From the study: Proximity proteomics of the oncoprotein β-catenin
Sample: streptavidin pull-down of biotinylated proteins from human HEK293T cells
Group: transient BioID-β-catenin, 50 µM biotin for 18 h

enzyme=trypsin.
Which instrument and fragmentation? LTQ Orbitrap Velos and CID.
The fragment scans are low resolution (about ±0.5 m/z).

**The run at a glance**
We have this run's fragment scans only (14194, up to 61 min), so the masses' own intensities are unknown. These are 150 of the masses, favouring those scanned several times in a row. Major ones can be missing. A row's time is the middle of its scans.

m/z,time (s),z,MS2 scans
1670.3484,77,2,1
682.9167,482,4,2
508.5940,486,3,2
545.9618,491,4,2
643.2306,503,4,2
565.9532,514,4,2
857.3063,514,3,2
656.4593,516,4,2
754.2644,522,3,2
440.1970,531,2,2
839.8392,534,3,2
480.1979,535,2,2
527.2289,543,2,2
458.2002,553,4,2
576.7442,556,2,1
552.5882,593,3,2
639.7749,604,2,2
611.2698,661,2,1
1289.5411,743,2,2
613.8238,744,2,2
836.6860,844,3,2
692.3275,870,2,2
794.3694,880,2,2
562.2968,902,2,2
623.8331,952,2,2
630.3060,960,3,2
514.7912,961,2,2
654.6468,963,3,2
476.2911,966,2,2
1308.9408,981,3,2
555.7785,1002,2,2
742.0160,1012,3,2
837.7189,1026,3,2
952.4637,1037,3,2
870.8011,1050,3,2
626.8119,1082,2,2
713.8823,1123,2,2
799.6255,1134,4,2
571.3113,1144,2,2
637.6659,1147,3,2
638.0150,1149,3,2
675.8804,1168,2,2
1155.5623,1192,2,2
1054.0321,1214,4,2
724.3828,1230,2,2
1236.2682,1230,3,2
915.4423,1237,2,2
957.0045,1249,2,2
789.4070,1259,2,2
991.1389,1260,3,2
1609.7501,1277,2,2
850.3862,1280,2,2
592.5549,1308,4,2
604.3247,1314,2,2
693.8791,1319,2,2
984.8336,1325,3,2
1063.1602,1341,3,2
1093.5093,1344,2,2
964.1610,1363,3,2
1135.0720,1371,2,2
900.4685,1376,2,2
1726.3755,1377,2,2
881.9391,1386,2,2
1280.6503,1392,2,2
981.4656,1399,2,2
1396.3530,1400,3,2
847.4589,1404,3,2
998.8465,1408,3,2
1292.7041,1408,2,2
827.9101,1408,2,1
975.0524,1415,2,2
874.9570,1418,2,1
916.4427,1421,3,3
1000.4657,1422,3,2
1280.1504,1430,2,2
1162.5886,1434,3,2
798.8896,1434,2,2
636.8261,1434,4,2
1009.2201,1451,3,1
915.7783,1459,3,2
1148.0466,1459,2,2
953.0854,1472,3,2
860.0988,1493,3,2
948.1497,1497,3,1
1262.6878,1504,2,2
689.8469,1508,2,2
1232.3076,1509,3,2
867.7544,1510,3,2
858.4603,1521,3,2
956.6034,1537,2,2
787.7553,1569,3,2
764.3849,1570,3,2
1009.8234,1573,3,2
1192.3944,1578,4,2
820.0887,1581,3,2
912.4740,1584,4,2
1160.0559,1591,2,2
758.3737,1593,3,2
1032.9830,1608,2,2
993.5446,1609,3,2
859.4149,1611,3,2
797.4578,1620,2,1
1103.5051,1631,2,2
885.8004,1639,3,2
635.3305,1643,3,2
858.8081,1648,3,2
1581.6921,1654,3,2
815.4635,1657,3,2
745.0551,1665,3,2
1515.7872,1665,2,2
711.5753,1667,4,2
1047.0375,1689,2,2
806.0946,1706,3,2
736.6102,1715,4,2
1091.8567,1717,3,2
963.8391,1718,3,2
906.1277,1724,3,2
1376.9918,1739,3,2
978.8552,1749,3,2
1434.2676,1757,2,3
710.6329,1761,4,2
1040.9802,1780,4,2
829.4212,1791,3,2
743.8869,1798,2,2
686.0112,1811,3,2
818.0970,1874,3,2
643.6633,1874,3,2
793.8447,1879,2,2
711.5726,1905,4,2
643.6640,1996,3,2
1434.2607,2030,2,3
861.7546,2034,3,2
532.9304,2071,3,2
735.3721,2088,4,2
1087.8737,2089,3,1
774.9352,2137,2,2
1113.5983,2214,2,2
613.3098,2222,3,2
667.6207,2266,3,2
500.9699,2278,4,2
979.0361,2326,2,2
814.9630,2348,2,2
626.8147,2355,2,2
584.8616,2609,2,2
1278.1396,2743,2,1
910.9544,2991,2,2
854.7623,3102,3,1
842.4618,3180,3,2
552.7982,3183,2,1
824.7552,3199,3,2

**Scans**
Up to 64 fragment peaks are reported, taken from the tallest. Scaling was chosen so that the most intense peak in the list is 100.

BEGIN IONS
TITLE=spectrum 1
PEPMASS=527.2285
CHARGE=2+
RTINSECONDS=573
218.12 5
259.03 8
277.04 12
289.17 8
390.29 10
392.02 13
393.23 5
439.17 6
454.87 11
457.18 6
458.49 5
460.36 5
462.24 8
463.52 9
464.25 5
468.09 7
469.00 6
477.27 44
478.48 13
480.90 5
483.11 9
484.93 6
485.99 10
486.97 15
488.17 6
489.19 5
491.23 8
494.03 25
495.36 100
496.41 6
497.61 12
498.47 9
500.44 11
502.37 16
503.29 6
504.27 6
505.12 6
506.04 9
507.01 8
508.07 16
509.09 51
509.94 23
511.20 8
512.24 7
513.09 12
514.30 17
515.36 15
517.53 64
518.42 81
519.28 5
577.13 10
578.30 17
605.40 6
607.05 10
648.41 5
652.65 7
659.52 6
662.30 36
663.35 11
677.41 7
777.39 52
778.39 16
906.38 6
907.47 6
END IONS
Peak identities:
* 218.12 = y2+
* 289.17 = y3+
* 390.29 = y4+
* 477.27 = y5+
* 605.40 = y6+
* 662.30 = y7+
* 777.39 = y8+
* 906.38 = y9+
* 277.04 = b2+
* 392.02 = b3+
* 577.13 = b5+
* 259.03 = b2-H2O+
* 518.42 = precursor-H2O++
* 663.35 = y7+ 13C
* 778.39 = y8+ 13C
ID: M(+15.99)EN(+0.98)GQSTAAK
Assignment confidence: secure

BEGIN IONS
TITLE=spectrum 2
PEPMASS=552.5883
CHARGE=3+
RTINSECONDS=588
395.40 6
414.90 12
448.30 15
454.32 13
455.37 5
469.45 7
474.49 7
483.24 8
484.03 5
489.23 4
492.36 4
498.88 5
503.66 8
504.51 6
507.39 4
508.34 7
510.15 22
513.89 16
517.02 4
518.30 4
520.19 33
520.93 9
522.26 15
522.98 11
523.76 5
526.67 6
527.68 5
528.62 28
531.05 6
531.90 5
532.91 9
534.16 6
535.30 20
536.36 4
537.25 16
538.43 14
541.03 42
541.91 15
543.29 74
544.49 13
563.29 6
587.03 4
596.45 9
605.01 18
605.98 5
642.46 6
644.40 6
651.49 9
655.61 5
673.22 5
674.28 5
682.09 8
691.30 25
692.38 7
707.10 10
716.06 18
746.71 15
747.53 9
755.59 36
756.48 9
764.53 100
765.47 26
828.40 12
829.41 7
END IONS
Peak identities:
* 448.30 = y4+
* 563.29 = y5+
* 691.30 = y6+
* 522.26 = y10++
* 651.49 = y12++
* 716.06 = y13++
* 764.53 = y14++
* 483.24 = b9++
* 605.01 = b11++
* 755.59 = b14++
* 414.90 = y7++ or b8++
* 828.40 = y7+ or b8+
* 692.38 = y6+ 13C
ID: KPEEEGSAHQDTAEK
Assignment confidence: secure

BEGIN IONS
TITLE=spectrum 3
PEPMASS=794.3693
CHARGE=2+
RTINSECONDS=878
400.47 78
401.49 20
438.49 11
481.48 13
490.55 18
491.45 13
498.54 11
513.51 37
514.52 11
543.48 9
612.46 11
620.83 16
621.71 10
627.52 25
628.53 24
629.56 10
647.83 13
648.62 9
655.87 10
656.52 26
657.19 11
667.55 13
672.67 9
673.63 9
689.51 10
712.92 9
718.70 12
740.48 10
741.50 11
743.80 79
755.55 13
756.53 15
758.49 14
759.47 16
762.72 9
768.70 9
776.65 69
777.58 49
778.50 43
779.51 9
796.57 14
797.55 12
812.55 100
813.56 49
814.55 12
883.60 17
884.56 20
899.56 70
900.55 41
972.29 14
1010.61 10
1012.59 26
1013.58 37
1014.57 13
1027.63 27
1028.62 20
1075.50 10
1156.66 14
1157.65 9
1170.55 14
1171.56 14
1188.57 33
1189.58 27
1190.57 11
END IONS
Peak identities:
* 400.47 = y3+
* 513.51 = y4+
* 812.55 = y7+
* 899.56 = y8+
* 1027.63 = y9+
* 1156.66 = y10+
* 689.51 = b6+
* 776.65 = b7+
* 1075.50 = b10+
* 1188.57 = b11+
* 1010.61 = y9-NH3+
* 543.48 = b5-H2O+
* 758.49 = b7-H2O+
* 759.47 = b7-NH3+
* 1170.55 = b11-H2O+
* 1171.56 = b11-NH3+
* 401.49 = y3+ 13C
* 514.52 = y4+ 13C
* 813.56 = y7+ 13C
* 900.55 = y8+ 13C
* 1028.62 = y9+ 13C
* 1157.65 = y10+ 13C
* 1189.58 = b11+ 13C
ID: DQSTEQSPSDLPQR
Assignment confidence: secure

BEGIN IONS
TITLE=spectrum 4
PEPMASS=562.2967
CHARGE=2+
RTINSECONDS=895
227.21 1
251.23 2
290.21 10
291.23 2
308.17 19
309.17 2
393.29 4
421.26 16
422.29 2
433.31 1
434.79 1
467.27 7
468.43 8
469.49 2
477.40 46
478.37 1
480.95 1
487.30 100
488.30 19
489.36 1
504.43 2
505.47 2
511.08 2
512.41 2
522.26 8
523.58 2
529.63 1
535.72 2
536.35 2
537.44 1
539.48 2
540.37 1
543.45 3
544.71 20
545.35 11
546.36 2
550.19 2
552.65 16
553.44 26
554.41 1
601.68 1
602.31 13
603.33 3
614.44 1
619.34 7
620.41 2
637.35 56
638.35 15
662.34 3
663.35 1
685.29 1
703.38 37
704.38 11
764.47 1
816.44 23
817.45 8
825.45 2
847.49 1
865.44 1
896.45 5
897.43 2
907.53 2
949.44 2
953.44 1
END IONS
Peak identities:
* 487.30 = y4+
* 602.31 = y5+
* 703.38 = y6+
* 816.44 = y7+
* 477.40 = y8++
* 308.17 = b3+
* 421.26 = b4+
* 522.26 = b5+
* 637.35 = b6+
* 468.43 = y8-H2O++
* 290.21 = b3-H2O+
* 504.43 = b5-H2O+
* 619.34 = b6-H2O+
* 393.29 = a4+
* 553.44 = precursor-H2O++
* 422.29 = b4+ 13C
* 488.30 = y4+ 13C
* 603.33 = y5+ 13C
* 620.41 = b6-H2O+ 13C
* 638.35 = b6+ 13C
* 704.38 = y6+ 13C
* 817.45 = y7+ 13C
ID: GLHLTDPSQR
Assignment confidence: secure

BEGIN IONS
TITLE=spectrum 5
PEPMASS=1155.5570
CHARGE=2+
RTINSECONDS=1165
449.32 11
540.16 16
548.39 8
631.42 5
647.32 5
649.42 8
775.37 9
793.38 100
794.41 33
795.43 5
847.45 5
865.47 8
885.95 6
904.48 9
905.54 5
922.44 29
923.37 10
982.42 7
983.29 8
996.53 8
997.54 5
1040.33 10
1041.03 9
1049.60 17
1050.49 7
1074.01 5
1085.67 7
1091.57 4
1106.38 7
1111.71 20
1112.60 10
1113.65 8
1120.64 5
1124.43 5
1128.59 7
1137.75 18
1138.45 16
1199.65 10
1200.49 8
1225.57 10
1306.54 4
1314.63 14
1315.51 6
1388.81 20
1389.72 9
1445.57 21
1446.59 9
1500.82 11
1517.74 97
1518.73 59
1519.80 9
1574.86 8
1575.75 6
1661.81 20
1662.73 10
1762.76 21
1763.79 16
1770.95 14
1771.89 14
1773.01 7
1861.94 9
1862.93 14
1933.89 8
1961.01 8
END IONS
Peak identities:
* 540.16 = y4+
* 793.38 = y7+
* 922.44 = y8+
* 1085.67 = y9+
* 1199.65 = y10+
* 1314.63 = y11+
* 1445.57 = y12+
* 1574.86 = y13+
* 1661.81 = y14+
* 1762.76 = y15+
* 1861.94 = y16+
* 1961.01 = y17+
* 1049.60 = y18++
* 1106.38 = y19++
* 449.32 = b4+
* 548.39 = b5+
* 649.42 = b6+
* 865.47 = b8+
* 996.53 = b9+
* 1111.71 = b10+
* 1225.57 = b11+
* 1388.81 = b12+
* 1517.74 = b13+
* 1770.95 = b16+
* 885.95 = b16++
* 1933.89 = b17+
* 775.37 = y7-H2O+
* 904.48 = y8-H2O+
* 631.42 = b6-H2O+
* 847.45 = b8-H2O+
* 1500.82 = b13-NH3+
* 794.41 = y7+ 13C
* 923.37 = y8+ 13C
* 997.54 = b9+ 13C
* 1112.60 = b10+ 13C
* 1200.49 = y10+ 13C
* 1315.51 = y11+ 13C
* 1389.72 = b12+ 13C
* 1446.59 = y12+ 13C
* 1518.73 = b13+ 13C
* 1575.75 = y13+ 13C
* 1662.73 = y14+ 13C
* 1763.79 = y15+ 13C
* 1771.89 = b16+ 13C
ID: VIHVVTSEMDNYEPGVYTEK
Assignment confidence: secure

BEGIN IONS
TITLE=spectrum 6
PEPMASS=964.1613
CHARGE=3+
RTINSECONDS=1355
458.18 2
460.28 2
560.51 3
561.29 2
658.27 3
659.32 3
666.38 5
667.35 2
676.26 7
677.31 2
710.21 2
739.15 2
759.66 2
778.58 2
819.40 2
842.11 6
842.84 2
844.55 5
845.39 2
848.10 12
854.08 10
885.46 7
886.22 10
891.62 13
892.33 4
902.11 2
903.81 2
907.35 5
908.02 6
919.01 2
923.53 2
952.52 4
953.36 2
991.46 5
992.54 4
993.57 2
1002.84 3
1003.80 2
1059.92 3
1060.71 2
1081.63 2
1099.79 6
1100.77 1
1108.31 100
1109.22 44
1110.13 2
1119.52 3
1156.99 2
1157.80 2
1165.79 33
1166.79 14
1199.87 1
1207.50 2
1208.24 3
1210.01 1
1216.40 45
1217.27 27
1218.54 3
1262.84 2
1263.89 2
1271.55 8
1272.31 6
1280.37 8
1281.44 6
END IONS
Peak identities:
* 666.38 = y5+
* 991.46 = y8+
* 1119.52 = y9+
* 1218.54 = y10+
* 844.55 = y15++
* 902.11 = y16++
* 1108.31 = y20++
* 1165.79 = y21++
* 1216.40 = y22++
* 1280.37 = y23++
* 854.08 = y23+++
* 891.62 = y24+++
* 676.26 = b6+
* 658.27 = b6-H2O+
* 848.10 = y23-H2O+++ or y23-NH3+++
* 667.35 = y5+ 13C
* 677.31 = b6+ 13C
ID: FAIQTDPNSNDGLVTVVKPIDFETNR
Assignment confidence: secure

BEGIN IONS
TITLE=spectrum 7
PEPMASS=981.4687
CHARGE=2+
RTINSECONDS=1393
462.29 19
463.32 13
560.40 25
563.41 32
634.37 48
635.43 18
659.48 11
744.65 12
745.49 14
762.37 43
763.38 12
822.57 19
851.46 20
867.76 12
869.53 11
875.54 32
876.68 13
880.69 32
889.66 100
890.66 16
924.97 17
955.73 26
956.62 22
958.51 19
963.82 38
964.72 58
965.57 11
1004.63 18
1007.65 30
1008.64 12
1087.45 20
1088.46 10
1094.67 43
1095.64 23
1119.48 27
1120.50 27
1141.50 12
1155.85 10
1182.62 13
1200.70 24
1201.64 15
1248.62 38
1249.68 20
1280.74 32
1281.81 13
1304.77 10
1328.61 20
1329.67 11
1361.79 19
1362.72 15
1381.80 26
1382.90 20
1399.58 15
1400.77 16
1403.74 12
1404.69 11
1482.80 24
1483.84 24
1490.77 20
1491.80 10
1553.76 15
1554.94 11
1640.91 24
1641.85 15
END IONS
Peak identities:
* 462.29 = y4+
* 563.41 = y5+
* 634.37 = y6+
* 762.37 = y7+
* 875.54 = y8+
* 1004.63 = y9+
* 1119.48 = y10+
* 560.40 = y10++
* 1248.62 = y11+
* 1361.79 = y12+
* 1490.77 = y13+
* 958.51 = b8+
* 1087.45 = b9+
* 1200.70 = b10+
* 1328.61 = b11+
* 1399.58 = b12+
* 745.49 = y7-NH3+
* 1182.62 = b10-H2O+
* 1381.80 = b12-H2O+
* 1482.80 = b13-H2O+
* 1483.84 = b13-NH3+
* 635.43 = y6+ 13C
* 763.38 = y7+ 13C
* 876.68 = y8+ 13C
* 1088.46 = b9+ 13C
* 1201.64 = b10+ 13C
* 1249.68 = y11+ 13C
* 1329.67 = b11+ 13C
* 1362.72 = y12+ 13C
* 1382.90 = b12-H2O+ 13C
* 1400.77 = b12+ 13C
* 1491.80 = y13+ 13C
ID: TQLEELEDELQATEDAK
Assignment confidence: secure

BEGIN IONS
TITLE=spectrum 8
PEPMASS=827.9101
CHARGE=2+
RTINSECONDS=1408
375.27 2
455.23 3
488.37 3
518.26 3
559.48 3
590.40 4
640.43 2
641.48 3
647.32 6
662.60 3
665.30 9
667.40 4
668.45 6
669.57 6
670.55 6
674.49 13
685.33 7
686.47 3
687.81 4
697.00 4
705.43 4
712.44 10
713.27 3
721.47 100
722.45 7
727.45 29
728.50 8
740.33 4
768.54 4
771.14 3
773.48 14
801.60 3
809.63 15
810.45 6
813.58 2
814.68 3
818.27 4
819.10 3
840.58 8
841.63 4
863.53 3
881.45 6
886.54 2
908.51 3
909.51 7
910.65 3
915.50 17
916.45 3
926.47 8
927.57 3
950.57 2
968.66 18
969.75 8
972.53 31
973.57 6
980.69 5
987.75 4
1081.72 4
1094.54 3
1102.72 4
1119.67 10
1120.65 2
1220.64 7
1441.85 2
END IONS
Peak identities:
* 590.40 = y5+
* 705.43 = y6+
* 915.50 = y8+
* 972.53 = y9+
* 1119.67 = y10+
* 1220.64 = y11+
* 697.00 = y13++
* 740.33 = b7+
* 950.57 = b9+
* 518.26 = b5-H2O+
* 665.30 = b6-H2O+
* 712.44 = a7+
* 916.45 = y8+ 13C
* 973.57 = y9+ 13C
* 1120.65 = y10+ 13C
ID: DFTATFGPLDSLNTR
Assignment confidence: secure

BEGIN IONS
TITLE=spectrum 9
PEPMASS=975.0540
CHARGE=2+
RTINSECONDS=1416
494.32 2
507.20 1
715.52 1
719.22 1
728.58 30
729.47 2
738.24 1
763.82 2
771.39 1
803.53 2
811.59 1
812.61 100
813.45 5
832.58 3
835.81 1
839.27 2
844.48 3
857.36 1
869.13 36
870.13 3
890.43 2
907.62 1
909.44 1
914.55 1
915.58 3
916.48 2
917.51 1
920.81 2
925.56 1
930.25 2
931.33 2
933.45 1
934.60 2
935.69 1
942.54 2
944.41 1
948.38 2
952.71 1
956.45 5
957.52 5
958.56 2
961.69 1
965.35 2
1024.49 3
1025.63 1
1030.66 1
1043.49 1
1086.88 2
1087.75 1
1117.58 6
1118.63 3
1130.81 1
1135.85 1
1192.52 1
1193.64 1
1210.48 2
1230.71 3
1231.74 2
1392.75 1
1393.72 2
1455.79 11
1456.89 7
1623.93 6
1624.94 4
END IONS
Peak identities:
* 844.48 = y7+
* 915.58 = y8+
* 1117.58 = y10+
* 1230.71 = y11+
* 1455.79 = y13+
* 728.58 = y13++
* 763.82 = y14++
* 1623.93 = y15+
* 812.61 = y15++
* 869.13 = y16++
* 494.32 = b5+
* 832.58 = b8+
* 803.53 = y15-H2O++
* 916.48 = y8+ 13C
* 1118.63 = y10+ 13C
* 1231.74 = y11+ 13C
* 1456.89 = y13+ 13C
* 1624.94 = y15+ 13C
ID: LVLPAPQISDAELQEVVK
Assignment confidence: secure

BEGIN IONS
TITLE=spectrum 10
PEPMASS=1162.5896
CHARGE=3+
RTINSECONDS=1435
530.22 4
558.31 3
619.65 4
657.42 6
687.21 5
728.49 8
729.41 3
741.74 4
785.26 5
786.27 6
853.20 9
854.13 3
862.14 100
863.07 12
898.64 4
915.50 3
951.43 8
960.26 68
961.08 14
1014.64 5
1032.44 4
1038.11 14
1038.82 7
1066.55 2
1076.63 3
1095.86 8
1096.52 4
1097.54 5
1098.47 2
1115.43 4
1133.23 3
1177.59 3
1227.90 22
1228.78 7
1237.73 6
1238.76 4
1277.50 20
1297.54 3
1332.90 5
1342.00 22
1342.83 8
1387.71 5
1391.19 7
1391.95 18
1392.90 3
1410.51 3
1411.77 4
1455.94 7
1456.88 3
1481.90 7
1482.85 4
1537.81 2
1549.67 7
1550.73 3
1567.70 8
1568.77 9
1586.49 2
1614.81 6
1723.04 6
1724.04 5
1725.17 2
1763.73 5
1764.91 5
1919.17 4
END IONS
Peak identities:
* 657.42 = y6+
* 728.49 = y7+
* 898.64 = y9+
* 1237.73 = y12+
* 1481.90 = y14+
* 1568.77 = y15+
* 1723.04 = y17+
* 862.14 = y17++
* 1919.17 = y19+
* 960.26 = y19++
* 1038.11 = y21++
* 1095.86 = y22++
* 1227.90 = y24++
* 1277.50 = y25++
* 1342.00 = y26++
* 1391.19 = y27++
* 1455.94 = y28++
* 1032.44 = b9+
* 1567.70 = b14+
* 1763.73 = b16+
* 853.20 = y17-H2O++
* 558.31 = b5-H2O+
* 687.21 = b6-H2O+
* 786.27 = b7-H2O+
* 1115.43 = b10-H2O+
* 1549.67 = b14-H2O+
* 729.41 = y7+ 13C
* 1238.76 = y12+ 13C
* 1482.85 = y14+ 13C
* 1550.73 = b14-H2O+ 13C
* 1724.04 = y17+ 13C
* 1764.91 = b16+ 13C
ID: EEGPYEVEVTYDGVPVPGSPFPLEAVAPTKPSK
Assignment confidence: secure

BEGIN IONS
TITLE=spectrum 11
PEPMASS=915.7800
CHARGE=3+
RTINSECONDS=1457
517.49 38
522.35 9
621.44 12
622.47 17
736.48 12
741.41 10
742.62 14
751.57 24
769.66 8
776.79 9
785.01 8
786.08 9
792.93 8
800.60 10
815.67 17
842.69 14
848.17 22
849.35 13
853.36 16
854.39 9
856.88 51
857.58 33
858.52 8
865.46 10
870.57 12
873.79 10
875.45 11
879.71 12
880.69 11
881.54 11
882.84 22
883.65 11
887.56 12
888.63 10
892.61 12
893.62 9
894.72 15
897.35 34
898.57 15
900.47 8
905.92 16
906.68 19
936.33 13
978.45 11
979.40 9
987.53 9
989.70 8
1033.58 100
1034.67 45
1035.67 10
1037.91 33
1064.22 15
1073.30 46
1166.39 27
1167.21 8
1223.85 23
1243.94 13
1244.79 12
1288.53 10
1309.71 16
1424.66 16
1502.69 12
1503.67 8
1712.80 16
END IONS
Peak identities:
* 522.35 = y4+
* 621.44 = y5+
* 736.48 = y6+
* 936.33 = y8+
* 1033.58 = y9+
* 517.49 = y9++
* 1243.94 = y11+
* 622.47 = y11++
* 815.67 = y14++
* 1037.91 = y18++
* 1073.30 = y19++
* 1166.39 = y21++
* 1223.85 = y22++
* 1288.53 = y23++
* 987.53 = b10+
* 1502.69 = b14+
* 800.60 = b15++
* 1712.80 = b16+
* 856.88 = b16++
* 1064.22 = y19-H2O++
* 1034.67 = y9+ 13C
* 1244.79 = y11+ 13C
* 1503.67 = b14+ 13C
ID: GLEDGEAGEEEEKEPLPSLDVFLSR
Assignment confidence: secure

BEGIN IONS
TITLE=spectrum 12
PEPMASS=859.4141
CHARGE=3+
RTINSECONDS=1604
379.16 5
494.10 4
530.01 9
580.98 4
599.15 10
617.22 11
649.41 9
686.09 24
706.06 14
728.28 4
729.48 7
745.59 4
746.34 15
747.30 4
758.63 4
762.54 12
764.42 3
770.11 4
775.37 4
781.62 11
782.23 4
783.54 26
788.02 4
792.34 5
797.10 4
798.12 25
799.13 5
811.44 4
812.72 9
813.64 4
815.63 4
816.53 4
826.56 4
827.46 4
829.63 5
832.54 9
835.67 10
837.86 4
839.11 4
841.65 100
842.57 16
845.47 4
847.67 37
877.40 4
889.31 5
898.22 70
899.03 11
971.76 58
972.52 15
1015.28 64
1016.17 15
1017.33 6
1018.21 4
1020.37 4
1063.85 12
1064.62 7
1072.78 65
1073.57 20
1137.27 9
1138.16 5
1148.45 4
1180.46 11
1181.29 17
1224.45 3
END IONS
Peak identities:
* 1020.37 = y9+
* 649.41 = y11++
* 706.06 = y12++
* 762.54 = y13++
* 798.12 = y14++
* 841.65 = y15++
* 898.22 = y16++
* 599.15 = y16+++
* 971.76 = y17++
* 1015.28 = y18++
* 1072.78 = y19++
* 1137.27 = y20++
* 1180.46 = y21++
* 782.23 = b7+
* 829.63 = b15++
* 832.54 = y15-H2O++
* 617.22 = b6-H2O+
ID: ESSEDSFLSAIINYTNSSTVHFK
Assignment confidence: secure

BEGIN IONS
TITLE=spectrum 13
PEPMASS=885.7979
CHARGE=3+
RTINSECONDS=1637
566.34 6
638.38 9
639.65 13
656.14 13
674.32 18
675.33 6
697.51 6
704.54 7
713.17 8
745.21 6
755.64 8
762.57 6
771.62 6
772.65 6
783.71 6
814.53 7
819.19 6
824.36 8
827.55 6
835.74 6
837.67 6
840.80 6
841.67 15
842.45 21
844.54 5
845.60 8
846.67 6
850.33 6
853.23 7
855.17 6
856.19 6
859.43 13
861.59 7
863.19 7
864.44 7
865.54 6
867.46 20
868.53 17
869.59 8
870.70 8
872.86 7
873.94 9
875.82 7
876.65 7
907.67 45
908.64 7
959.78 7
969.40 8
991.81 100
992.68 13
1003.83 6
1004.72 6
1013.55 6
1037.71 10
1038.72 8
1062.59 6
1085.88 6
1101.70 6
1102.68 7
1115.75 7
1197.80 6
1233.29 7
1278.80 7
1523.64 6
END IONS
Peak identities:
* 566.34 = y5+
* 713.17 = y6+
* 841.67 = y7+
* 969.40 = y8+
* 1278.80 = y11+
* 697.51 = y12++
* 859.43 = y15++
* 907.67 = y16++
* 991.81 = y18++
* 674.32 = b7+
* 842.45 = b9+
* 824.36 = b9-H2O+ or y7-NH3+
* 675.33 = b7+ 13C
ID: TTAEDGVPAPPLLDPIVQQFGQFSK
Assignment confidence: probable

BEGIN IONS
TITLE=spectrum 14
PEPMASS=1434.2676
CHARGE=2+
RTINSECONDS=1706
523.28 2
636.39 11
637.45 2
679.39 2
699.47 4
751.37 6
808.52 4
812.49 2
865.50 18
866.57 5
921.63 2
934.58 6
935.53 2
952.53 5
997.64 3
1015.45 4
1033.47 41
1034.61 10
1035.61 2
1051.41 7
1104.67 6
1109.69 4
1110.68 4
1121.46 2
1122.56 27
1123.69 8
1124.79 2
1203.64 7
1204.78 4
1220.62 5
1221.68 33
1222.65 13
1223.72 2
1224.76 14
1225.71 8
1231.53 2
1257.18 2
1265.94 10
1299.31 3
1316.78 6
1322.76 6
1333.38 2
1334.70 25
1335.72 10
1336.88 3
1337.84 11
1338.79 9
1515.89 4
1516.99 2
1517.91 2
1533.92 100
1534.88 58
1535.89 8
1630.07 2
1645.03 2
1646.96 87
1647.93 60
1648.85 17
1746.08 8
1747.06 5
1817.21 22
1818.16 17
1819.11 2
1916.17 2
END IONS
Peak identities:
* 679.39 = y5+
* 921.63 = y7+
* 1109.69 = y9+
* 1224.76 = y10+
* 1337.84 = y11+
* 1533.92 = y13+
* 1646.96 = y14+
* 1746.08 = y15+
* 1817.21 = y16+
* 1265.94 = y24++
* 523.28 = b5+
* 636.39 = b6+
* 751.37 = b7+
* 808.52 = b8+
* 865.50 = b9+
* 952.53 = b10+
* 1122.56 = b12+
* 1221.68 = b13+
* 1334.70 = b14+
* 1515.89 = y13-H2O+
* 934.58 = b10-H2O+
* 1033.47 = b11-H2O+
* 1104.67 = b12-H2O+
* 1203.64 = b13-H2O+
* 1316.78 = b14-H2O+
* 637.45 = b6+ 13C
* 866.57 = b9+ 13C
* 1110.68 = y9+ 13C
* 1123.69 = b12+ 13C
* 1222.65 = b13+ 13C
* 1225.71 = y10+ 13C
* 1335.72 = b14+ 13C
* 1338.79 = y11+ 13C
* 1516.99 = y13-H2O+ 13C
* 1534.88 = y13+ 13C
* 1647.93 = y14+ 13C
* 1747.06 = y15+ 13C
* 1818.16 = y16+ 13C
ID: (-17.03)-QILGQLDGGSVAVLPVIDSTNQYLLDR
Assignment confidence: secure

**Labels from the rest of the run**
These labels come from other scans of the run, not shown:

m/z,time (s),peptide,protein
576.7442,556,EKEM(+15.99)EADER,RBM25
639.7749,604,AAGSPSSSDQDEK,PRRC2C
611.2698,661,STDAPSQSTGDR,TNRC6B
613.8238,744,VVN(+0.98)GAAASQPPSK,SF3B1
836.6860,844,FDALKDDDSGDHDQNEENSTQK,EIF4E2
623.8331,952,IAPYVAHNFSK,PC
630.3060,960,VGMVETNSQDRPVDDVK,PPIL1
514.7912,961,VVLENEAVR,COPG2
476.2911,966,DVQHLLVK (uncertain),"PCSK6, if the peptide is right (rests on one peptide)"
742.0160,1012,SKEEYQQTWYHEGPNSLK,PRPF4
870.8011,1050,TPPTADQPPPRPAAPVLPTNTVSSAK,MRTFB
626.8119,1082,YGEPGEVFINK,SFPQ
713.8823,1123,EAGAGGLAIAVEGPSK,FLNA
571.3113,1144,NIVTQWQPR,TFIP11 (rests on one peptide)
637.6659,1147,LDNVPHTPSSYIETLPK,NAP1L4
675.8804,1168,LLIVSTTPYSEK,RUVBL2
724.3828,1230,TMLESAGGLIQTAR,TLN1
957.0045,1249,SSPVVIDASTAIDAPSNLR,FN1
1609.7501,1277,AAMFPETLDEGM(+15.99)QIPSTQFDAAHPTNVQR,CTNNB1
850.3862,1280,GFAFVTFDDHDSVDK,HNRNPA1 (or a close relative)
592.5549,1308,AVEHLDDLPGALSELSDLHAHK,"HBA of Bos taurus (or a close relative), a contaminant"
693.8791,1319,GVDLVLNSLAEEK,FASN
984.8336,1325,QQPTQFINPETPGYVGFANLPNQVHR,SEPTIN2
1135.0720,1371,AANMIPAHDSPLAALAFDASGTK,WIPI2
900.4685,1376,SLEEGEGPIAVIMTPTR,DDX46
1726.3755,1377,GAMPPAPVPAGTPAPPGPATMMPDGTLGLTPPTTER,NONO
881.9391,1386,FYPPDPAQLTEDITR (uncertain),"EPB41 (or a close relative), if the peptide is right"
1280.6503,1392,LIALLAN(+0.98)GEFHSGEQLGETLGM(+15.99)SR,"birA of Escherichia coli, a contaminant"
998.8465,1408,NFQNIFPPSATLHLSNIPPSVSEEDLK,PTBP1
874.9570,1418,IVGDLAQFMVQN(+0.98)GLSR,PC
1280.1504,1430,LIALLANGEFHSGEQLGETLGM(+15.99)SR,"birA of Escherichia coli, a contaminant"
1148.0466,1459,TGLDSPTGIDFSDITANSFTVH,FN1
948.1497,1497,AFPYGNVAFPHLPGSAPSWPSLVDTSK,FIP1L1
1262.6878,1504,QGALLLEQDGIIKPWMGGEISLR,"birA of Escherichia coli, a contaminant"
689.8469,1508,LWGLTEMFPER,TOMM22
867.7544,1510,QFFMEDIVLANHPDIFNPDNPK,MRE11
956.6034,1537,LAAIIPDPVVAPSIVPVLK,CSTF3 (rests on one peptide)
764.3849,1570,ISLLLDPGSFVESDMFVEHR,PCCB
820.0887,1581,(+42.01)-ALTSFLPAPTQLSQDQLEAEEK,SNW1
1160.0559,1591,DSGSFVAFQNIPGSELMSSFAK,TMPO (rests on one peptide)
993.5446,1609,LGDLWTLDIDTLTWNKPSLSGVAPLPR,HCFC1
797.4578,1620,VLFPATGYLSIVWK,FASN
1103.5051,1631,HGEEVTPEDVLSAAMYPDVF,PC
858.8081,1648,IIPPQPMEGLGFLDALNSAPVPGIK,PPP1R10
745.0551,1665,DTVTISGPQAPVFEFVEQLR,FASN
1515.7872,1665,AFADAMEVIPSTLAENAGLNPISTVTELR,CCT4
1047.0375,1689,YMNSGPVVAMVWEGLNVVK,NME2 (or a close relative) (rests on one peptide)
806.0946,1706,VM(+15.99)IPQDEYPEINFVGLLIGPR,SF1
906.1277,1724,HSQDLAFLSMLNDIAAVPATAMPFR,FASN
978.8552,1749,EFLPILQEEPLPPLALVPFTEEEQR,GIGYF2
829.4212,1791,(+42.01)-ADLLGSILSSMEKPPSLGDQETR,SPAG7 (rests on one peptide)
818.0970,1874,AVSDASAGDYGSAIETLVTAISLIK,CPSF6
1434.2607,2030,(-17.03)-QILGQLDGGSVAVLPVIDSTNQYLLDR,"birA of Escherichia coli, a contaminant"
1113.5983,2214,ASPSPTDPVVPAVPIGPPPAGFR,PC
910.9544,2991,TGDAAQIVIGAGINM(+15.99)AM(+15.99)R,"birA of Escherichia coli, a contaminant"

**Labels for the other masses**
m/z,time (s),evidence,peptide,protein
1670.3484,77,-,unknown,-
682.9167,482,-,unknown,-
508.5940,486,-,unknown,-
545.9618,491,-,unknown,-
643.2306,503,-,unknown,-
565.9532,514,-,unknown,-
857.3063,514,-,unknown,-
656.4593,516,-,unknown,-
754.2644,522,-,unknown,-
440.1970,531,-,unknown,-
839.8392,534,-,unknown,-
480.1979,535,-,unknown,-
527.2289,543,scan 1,M(+15.99)EN(+0.98)GQSTAAK,PUF60
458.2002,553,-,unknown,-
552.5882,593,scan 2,KPEEEGSAHQDTAEK,TPX2
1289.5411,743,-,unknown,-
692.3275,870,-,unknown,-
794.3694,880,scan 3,DQSTEQSPSDLPQR,VCPIP1
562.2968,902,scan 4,GLHLTDPSQR,CTNNB1
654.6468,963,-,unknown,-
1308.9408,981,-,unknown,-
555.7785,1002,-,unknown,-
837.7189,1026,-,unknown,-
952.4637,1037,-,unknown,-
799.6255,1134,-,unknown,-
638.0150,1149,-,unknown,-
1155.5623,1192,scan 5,VIHVVTSEMDNYEPGVYTEK,CTNNA1
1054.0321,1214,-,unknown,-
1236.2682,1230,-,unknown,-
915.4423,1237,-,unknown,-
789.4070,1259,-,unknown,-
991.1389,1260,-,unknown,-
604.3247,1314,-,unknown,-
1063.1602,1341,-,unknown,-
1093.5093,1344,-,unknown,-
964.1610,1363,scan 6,FAIQTDPNSNDGLVTVVKPIDFETNR,CDH2
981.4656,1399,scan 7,TQLEELEDELQATEDAK,MYH9 (or a close relative)
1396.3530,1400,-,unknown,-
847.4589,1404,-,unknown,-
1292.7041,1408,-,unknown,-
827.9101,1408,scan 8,DFTATFGPLDSLNTR,PC
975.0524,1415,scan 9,LVLPAPQISDAELQEVVK,CDC5L
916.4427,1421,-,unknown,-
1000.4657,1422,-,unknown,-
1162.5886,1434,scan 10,EEGPYEVEVTYDGVPVPGSPFPLEAVAPTKPSK,FLNA
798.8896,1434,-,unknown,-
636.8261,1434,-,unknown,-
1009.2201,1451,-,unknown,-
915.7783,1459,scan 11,GLEDGEAGEEEEKEPLPSLDVFLSR,ESS2
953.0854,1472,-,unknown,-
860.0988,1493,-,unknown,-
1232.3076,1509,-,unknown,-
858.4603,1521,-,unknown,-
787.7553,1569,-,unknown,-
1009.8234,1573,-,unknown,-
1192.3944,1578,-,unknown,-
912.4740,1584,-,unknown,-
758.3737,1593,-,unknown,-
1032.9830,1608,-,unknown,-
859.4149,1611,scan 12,ESSEDSFLSAIINYTNSSTVHFK,AFDN
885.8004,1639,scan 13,TTAEDGVPAPPLLDPIVQQFGQFSK,DIDO1
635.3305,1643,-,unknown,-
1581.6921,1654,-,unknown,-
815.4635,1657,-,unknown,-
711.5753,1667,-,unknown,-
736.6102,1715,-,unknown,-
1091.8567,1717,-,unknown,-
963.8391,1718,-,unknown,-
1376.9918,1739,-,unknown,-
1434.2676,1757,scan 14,(-17.03)-QILGQLDGGSVAVLPVIDSTNQYLLDR,"birA of Escherichia coli, a contaminant"
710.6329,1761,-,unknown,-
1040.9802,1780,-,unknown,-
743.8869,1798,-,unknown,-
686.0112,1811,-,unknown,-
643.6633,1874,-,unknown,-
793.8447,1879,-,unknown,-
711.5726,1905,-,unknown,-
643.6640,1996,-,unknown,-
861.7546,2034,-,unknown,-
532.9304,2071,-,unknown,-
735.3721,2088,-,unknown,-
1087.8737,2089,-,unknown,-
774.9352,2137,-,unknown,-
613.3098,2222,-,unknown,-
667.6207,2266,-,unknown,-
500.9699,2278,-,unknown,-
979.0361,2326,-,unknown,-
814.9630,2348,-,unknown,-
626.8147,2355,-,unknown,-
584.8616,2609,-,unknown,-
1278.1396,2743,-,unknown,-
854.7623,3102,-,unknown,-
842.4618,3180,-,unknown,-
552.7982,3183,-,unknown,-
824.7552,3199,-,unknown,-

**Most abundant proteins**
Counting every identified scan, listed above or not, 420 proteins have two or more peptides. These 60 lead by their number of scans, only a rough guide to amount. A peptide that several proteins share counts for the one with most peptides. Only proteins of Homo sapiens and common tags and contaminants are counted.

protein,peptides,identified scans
"Catenin beta-1 (CTNNB1, P35222)",68,941
"Bifunctional ligase/repressor BirA (birA, P06709, Escherichia coli), a common contaminant",37,882
"Streptavidin (P22629, Streptomyces avidinii), a common contaminant",7,209
"Fatty acid synthase (FASN, P49327)",80,133
"Pyruvate carboxylase, mitochondrial (PC, P11498)",48,91
"Filamin-A (FLNA, P21333)",68,83
"Acetyl-CoA carboxylase 1 (ACACA, Q13085)",59,63
"Histone H4 (H4C1, P62805)",7,45
"Afadin (AFDN, P55196)",33,38
"Histone H2A type 1-A (H2AC1, Q96QV6) (or a close relative)",6,37
"Heat shock 70 kDa protein 1A (HSPA1A, P0DMV8)",22,36
"Propionyl-CoA carboxylase alpha chain, mitochondrial (PCCA, P05165)",25,33
"T-complex protein 1 subunit theta (CCT8, P50990)",25,31
"Splicing factor, proline- and glutamine-rich (SFPQ, P23246)",24,30
"Non-POU domain-containing octamer-binding protein (NONO, Q15233)",19,30
"Propionyl-CoA carboxylase beta chain, mitochondrial (PCCB, P05166)",22,29
"Host cell factor 1 (HCFC1, P51610)",22,26
"Catenin alpha-1 (CTNNA1, P35221)",22,24
"Tubulin alpha-1B chain (TUBA1B, P68363) (or a close relative)",15,24
"Heat shock cognate 71 kDa protein (HSPA8, P11142)",17,23
"Methylcrotonoyl-CoA carboxylase beta chain, mitochondrial (MCCC2, Q9HCC0)",17,23
"Histone H2B type 1-D (H2BC5, P58876) (or a close relative)",4,23
"ATP-binding cassette sub-family F member 2 (ABCF2, Q9UG63)",15,22
"RNA-binding protein 26 (RBM26, Q5T8P6)",20,21
"E3 SUMO-protein ligase RanBP2 (RANBP2, P49792)",19,21
"Myosin-9 (MYH9, P35579)",18,21
"Cytoskeleton-associated protein 5 (CKAP5, Q14008)",17,20
"Heterogeneous nuclear ribonucleoprotein K (HNRNPK, P61978)",15,19
"Double-strand break repair protein MRE11 (MRE11, P49959)",15,19
"Serine/threonine-protein phosphatase 1 regulatory subunit 10 (PPP1R10, Q96QC0)",15,19
"Fibronectin (FN1, P02751)",14,19
"Src substrate cortactin (CTTN, Q14247)",18,18
"Talin-1 (TLN1, Q9Y490)",16,18
"Desmoglein-2 (DSG2, Q14126)",16,18
"Protein 4.1 (EPB41, P11171)",16,18
"Cadherin-2 (CDH2, P19022)",12,18
"Heterogeneous nuclear ribonucleoprotein M (HNRNPM, P52272)",17,17
"Eukaryotic translation initiation factor 4B (EIF4B, P23588)",16,17
"Eukaryotic translation initiation factor 4 gamma 1 (EIF4G1, Q04637)",16,17
"Heterogeneous nuclear ribonucleoprotein U (HNRNPU, Q00839)",14,15
"Transitional endoplasmic reticulum ATPase (VCP, P55072)",14,15
"Coronin-1B (CORO1B, Q9BR76)",12,15
"Heterogeneous nuclear ribonucleoproteins A2/B1 (HNRNPA2B1, P22626)",12,15
"RuvB-like 1 (RUVBL1, Q9Y265)",12,15
"Splicing factor 3B subunit 1 (SF3B1, O75533)",11,15
"Splicing factor 1 (SF1, Q15637)",9,15
"Heterogeneous nuclear ribonucleoprotein A1 (HNRNPA1, P09651)",9,15
"Poly(A) polymerase alpha (PAPOLA, P51003)",14,14
"ATP-dependent RNA helicase A (DHX9, Q08211)",14,14
"Vimentin (VIM, P08670)",14,14
"Chromodomain-helicase-DNA-binding protein 4 (CHD4, Q14839)",14,14
"T-complex protein 1 subunit alpha (TCP1, P17987)",14,14
"Coatomer subunit gamma-2 (COPG2, Q9UBF2)",13,14
"Adenomatous polyposis coli protein (APC, P25054)",13,14
"ADP/ATP translocase 2 (SLC25A5, P05141)",12,14
"GRB10-interacting GYF protein 2 (GIGYF2, Q6Y7W6)",11,14
"Cleavage and polyadenylation specificity factor subunit 5 (NUDT21, O43809)",10,14
"Splicing factor 3B subunit 2 (SF3B2, Q13435)",13,13
"Endoplasmic reticulum chaperone BiP (HSPA5, P11021)",13,13
"Tubulin beta-4B chain (TUBB4B, P68371) (or a close relative)",12,13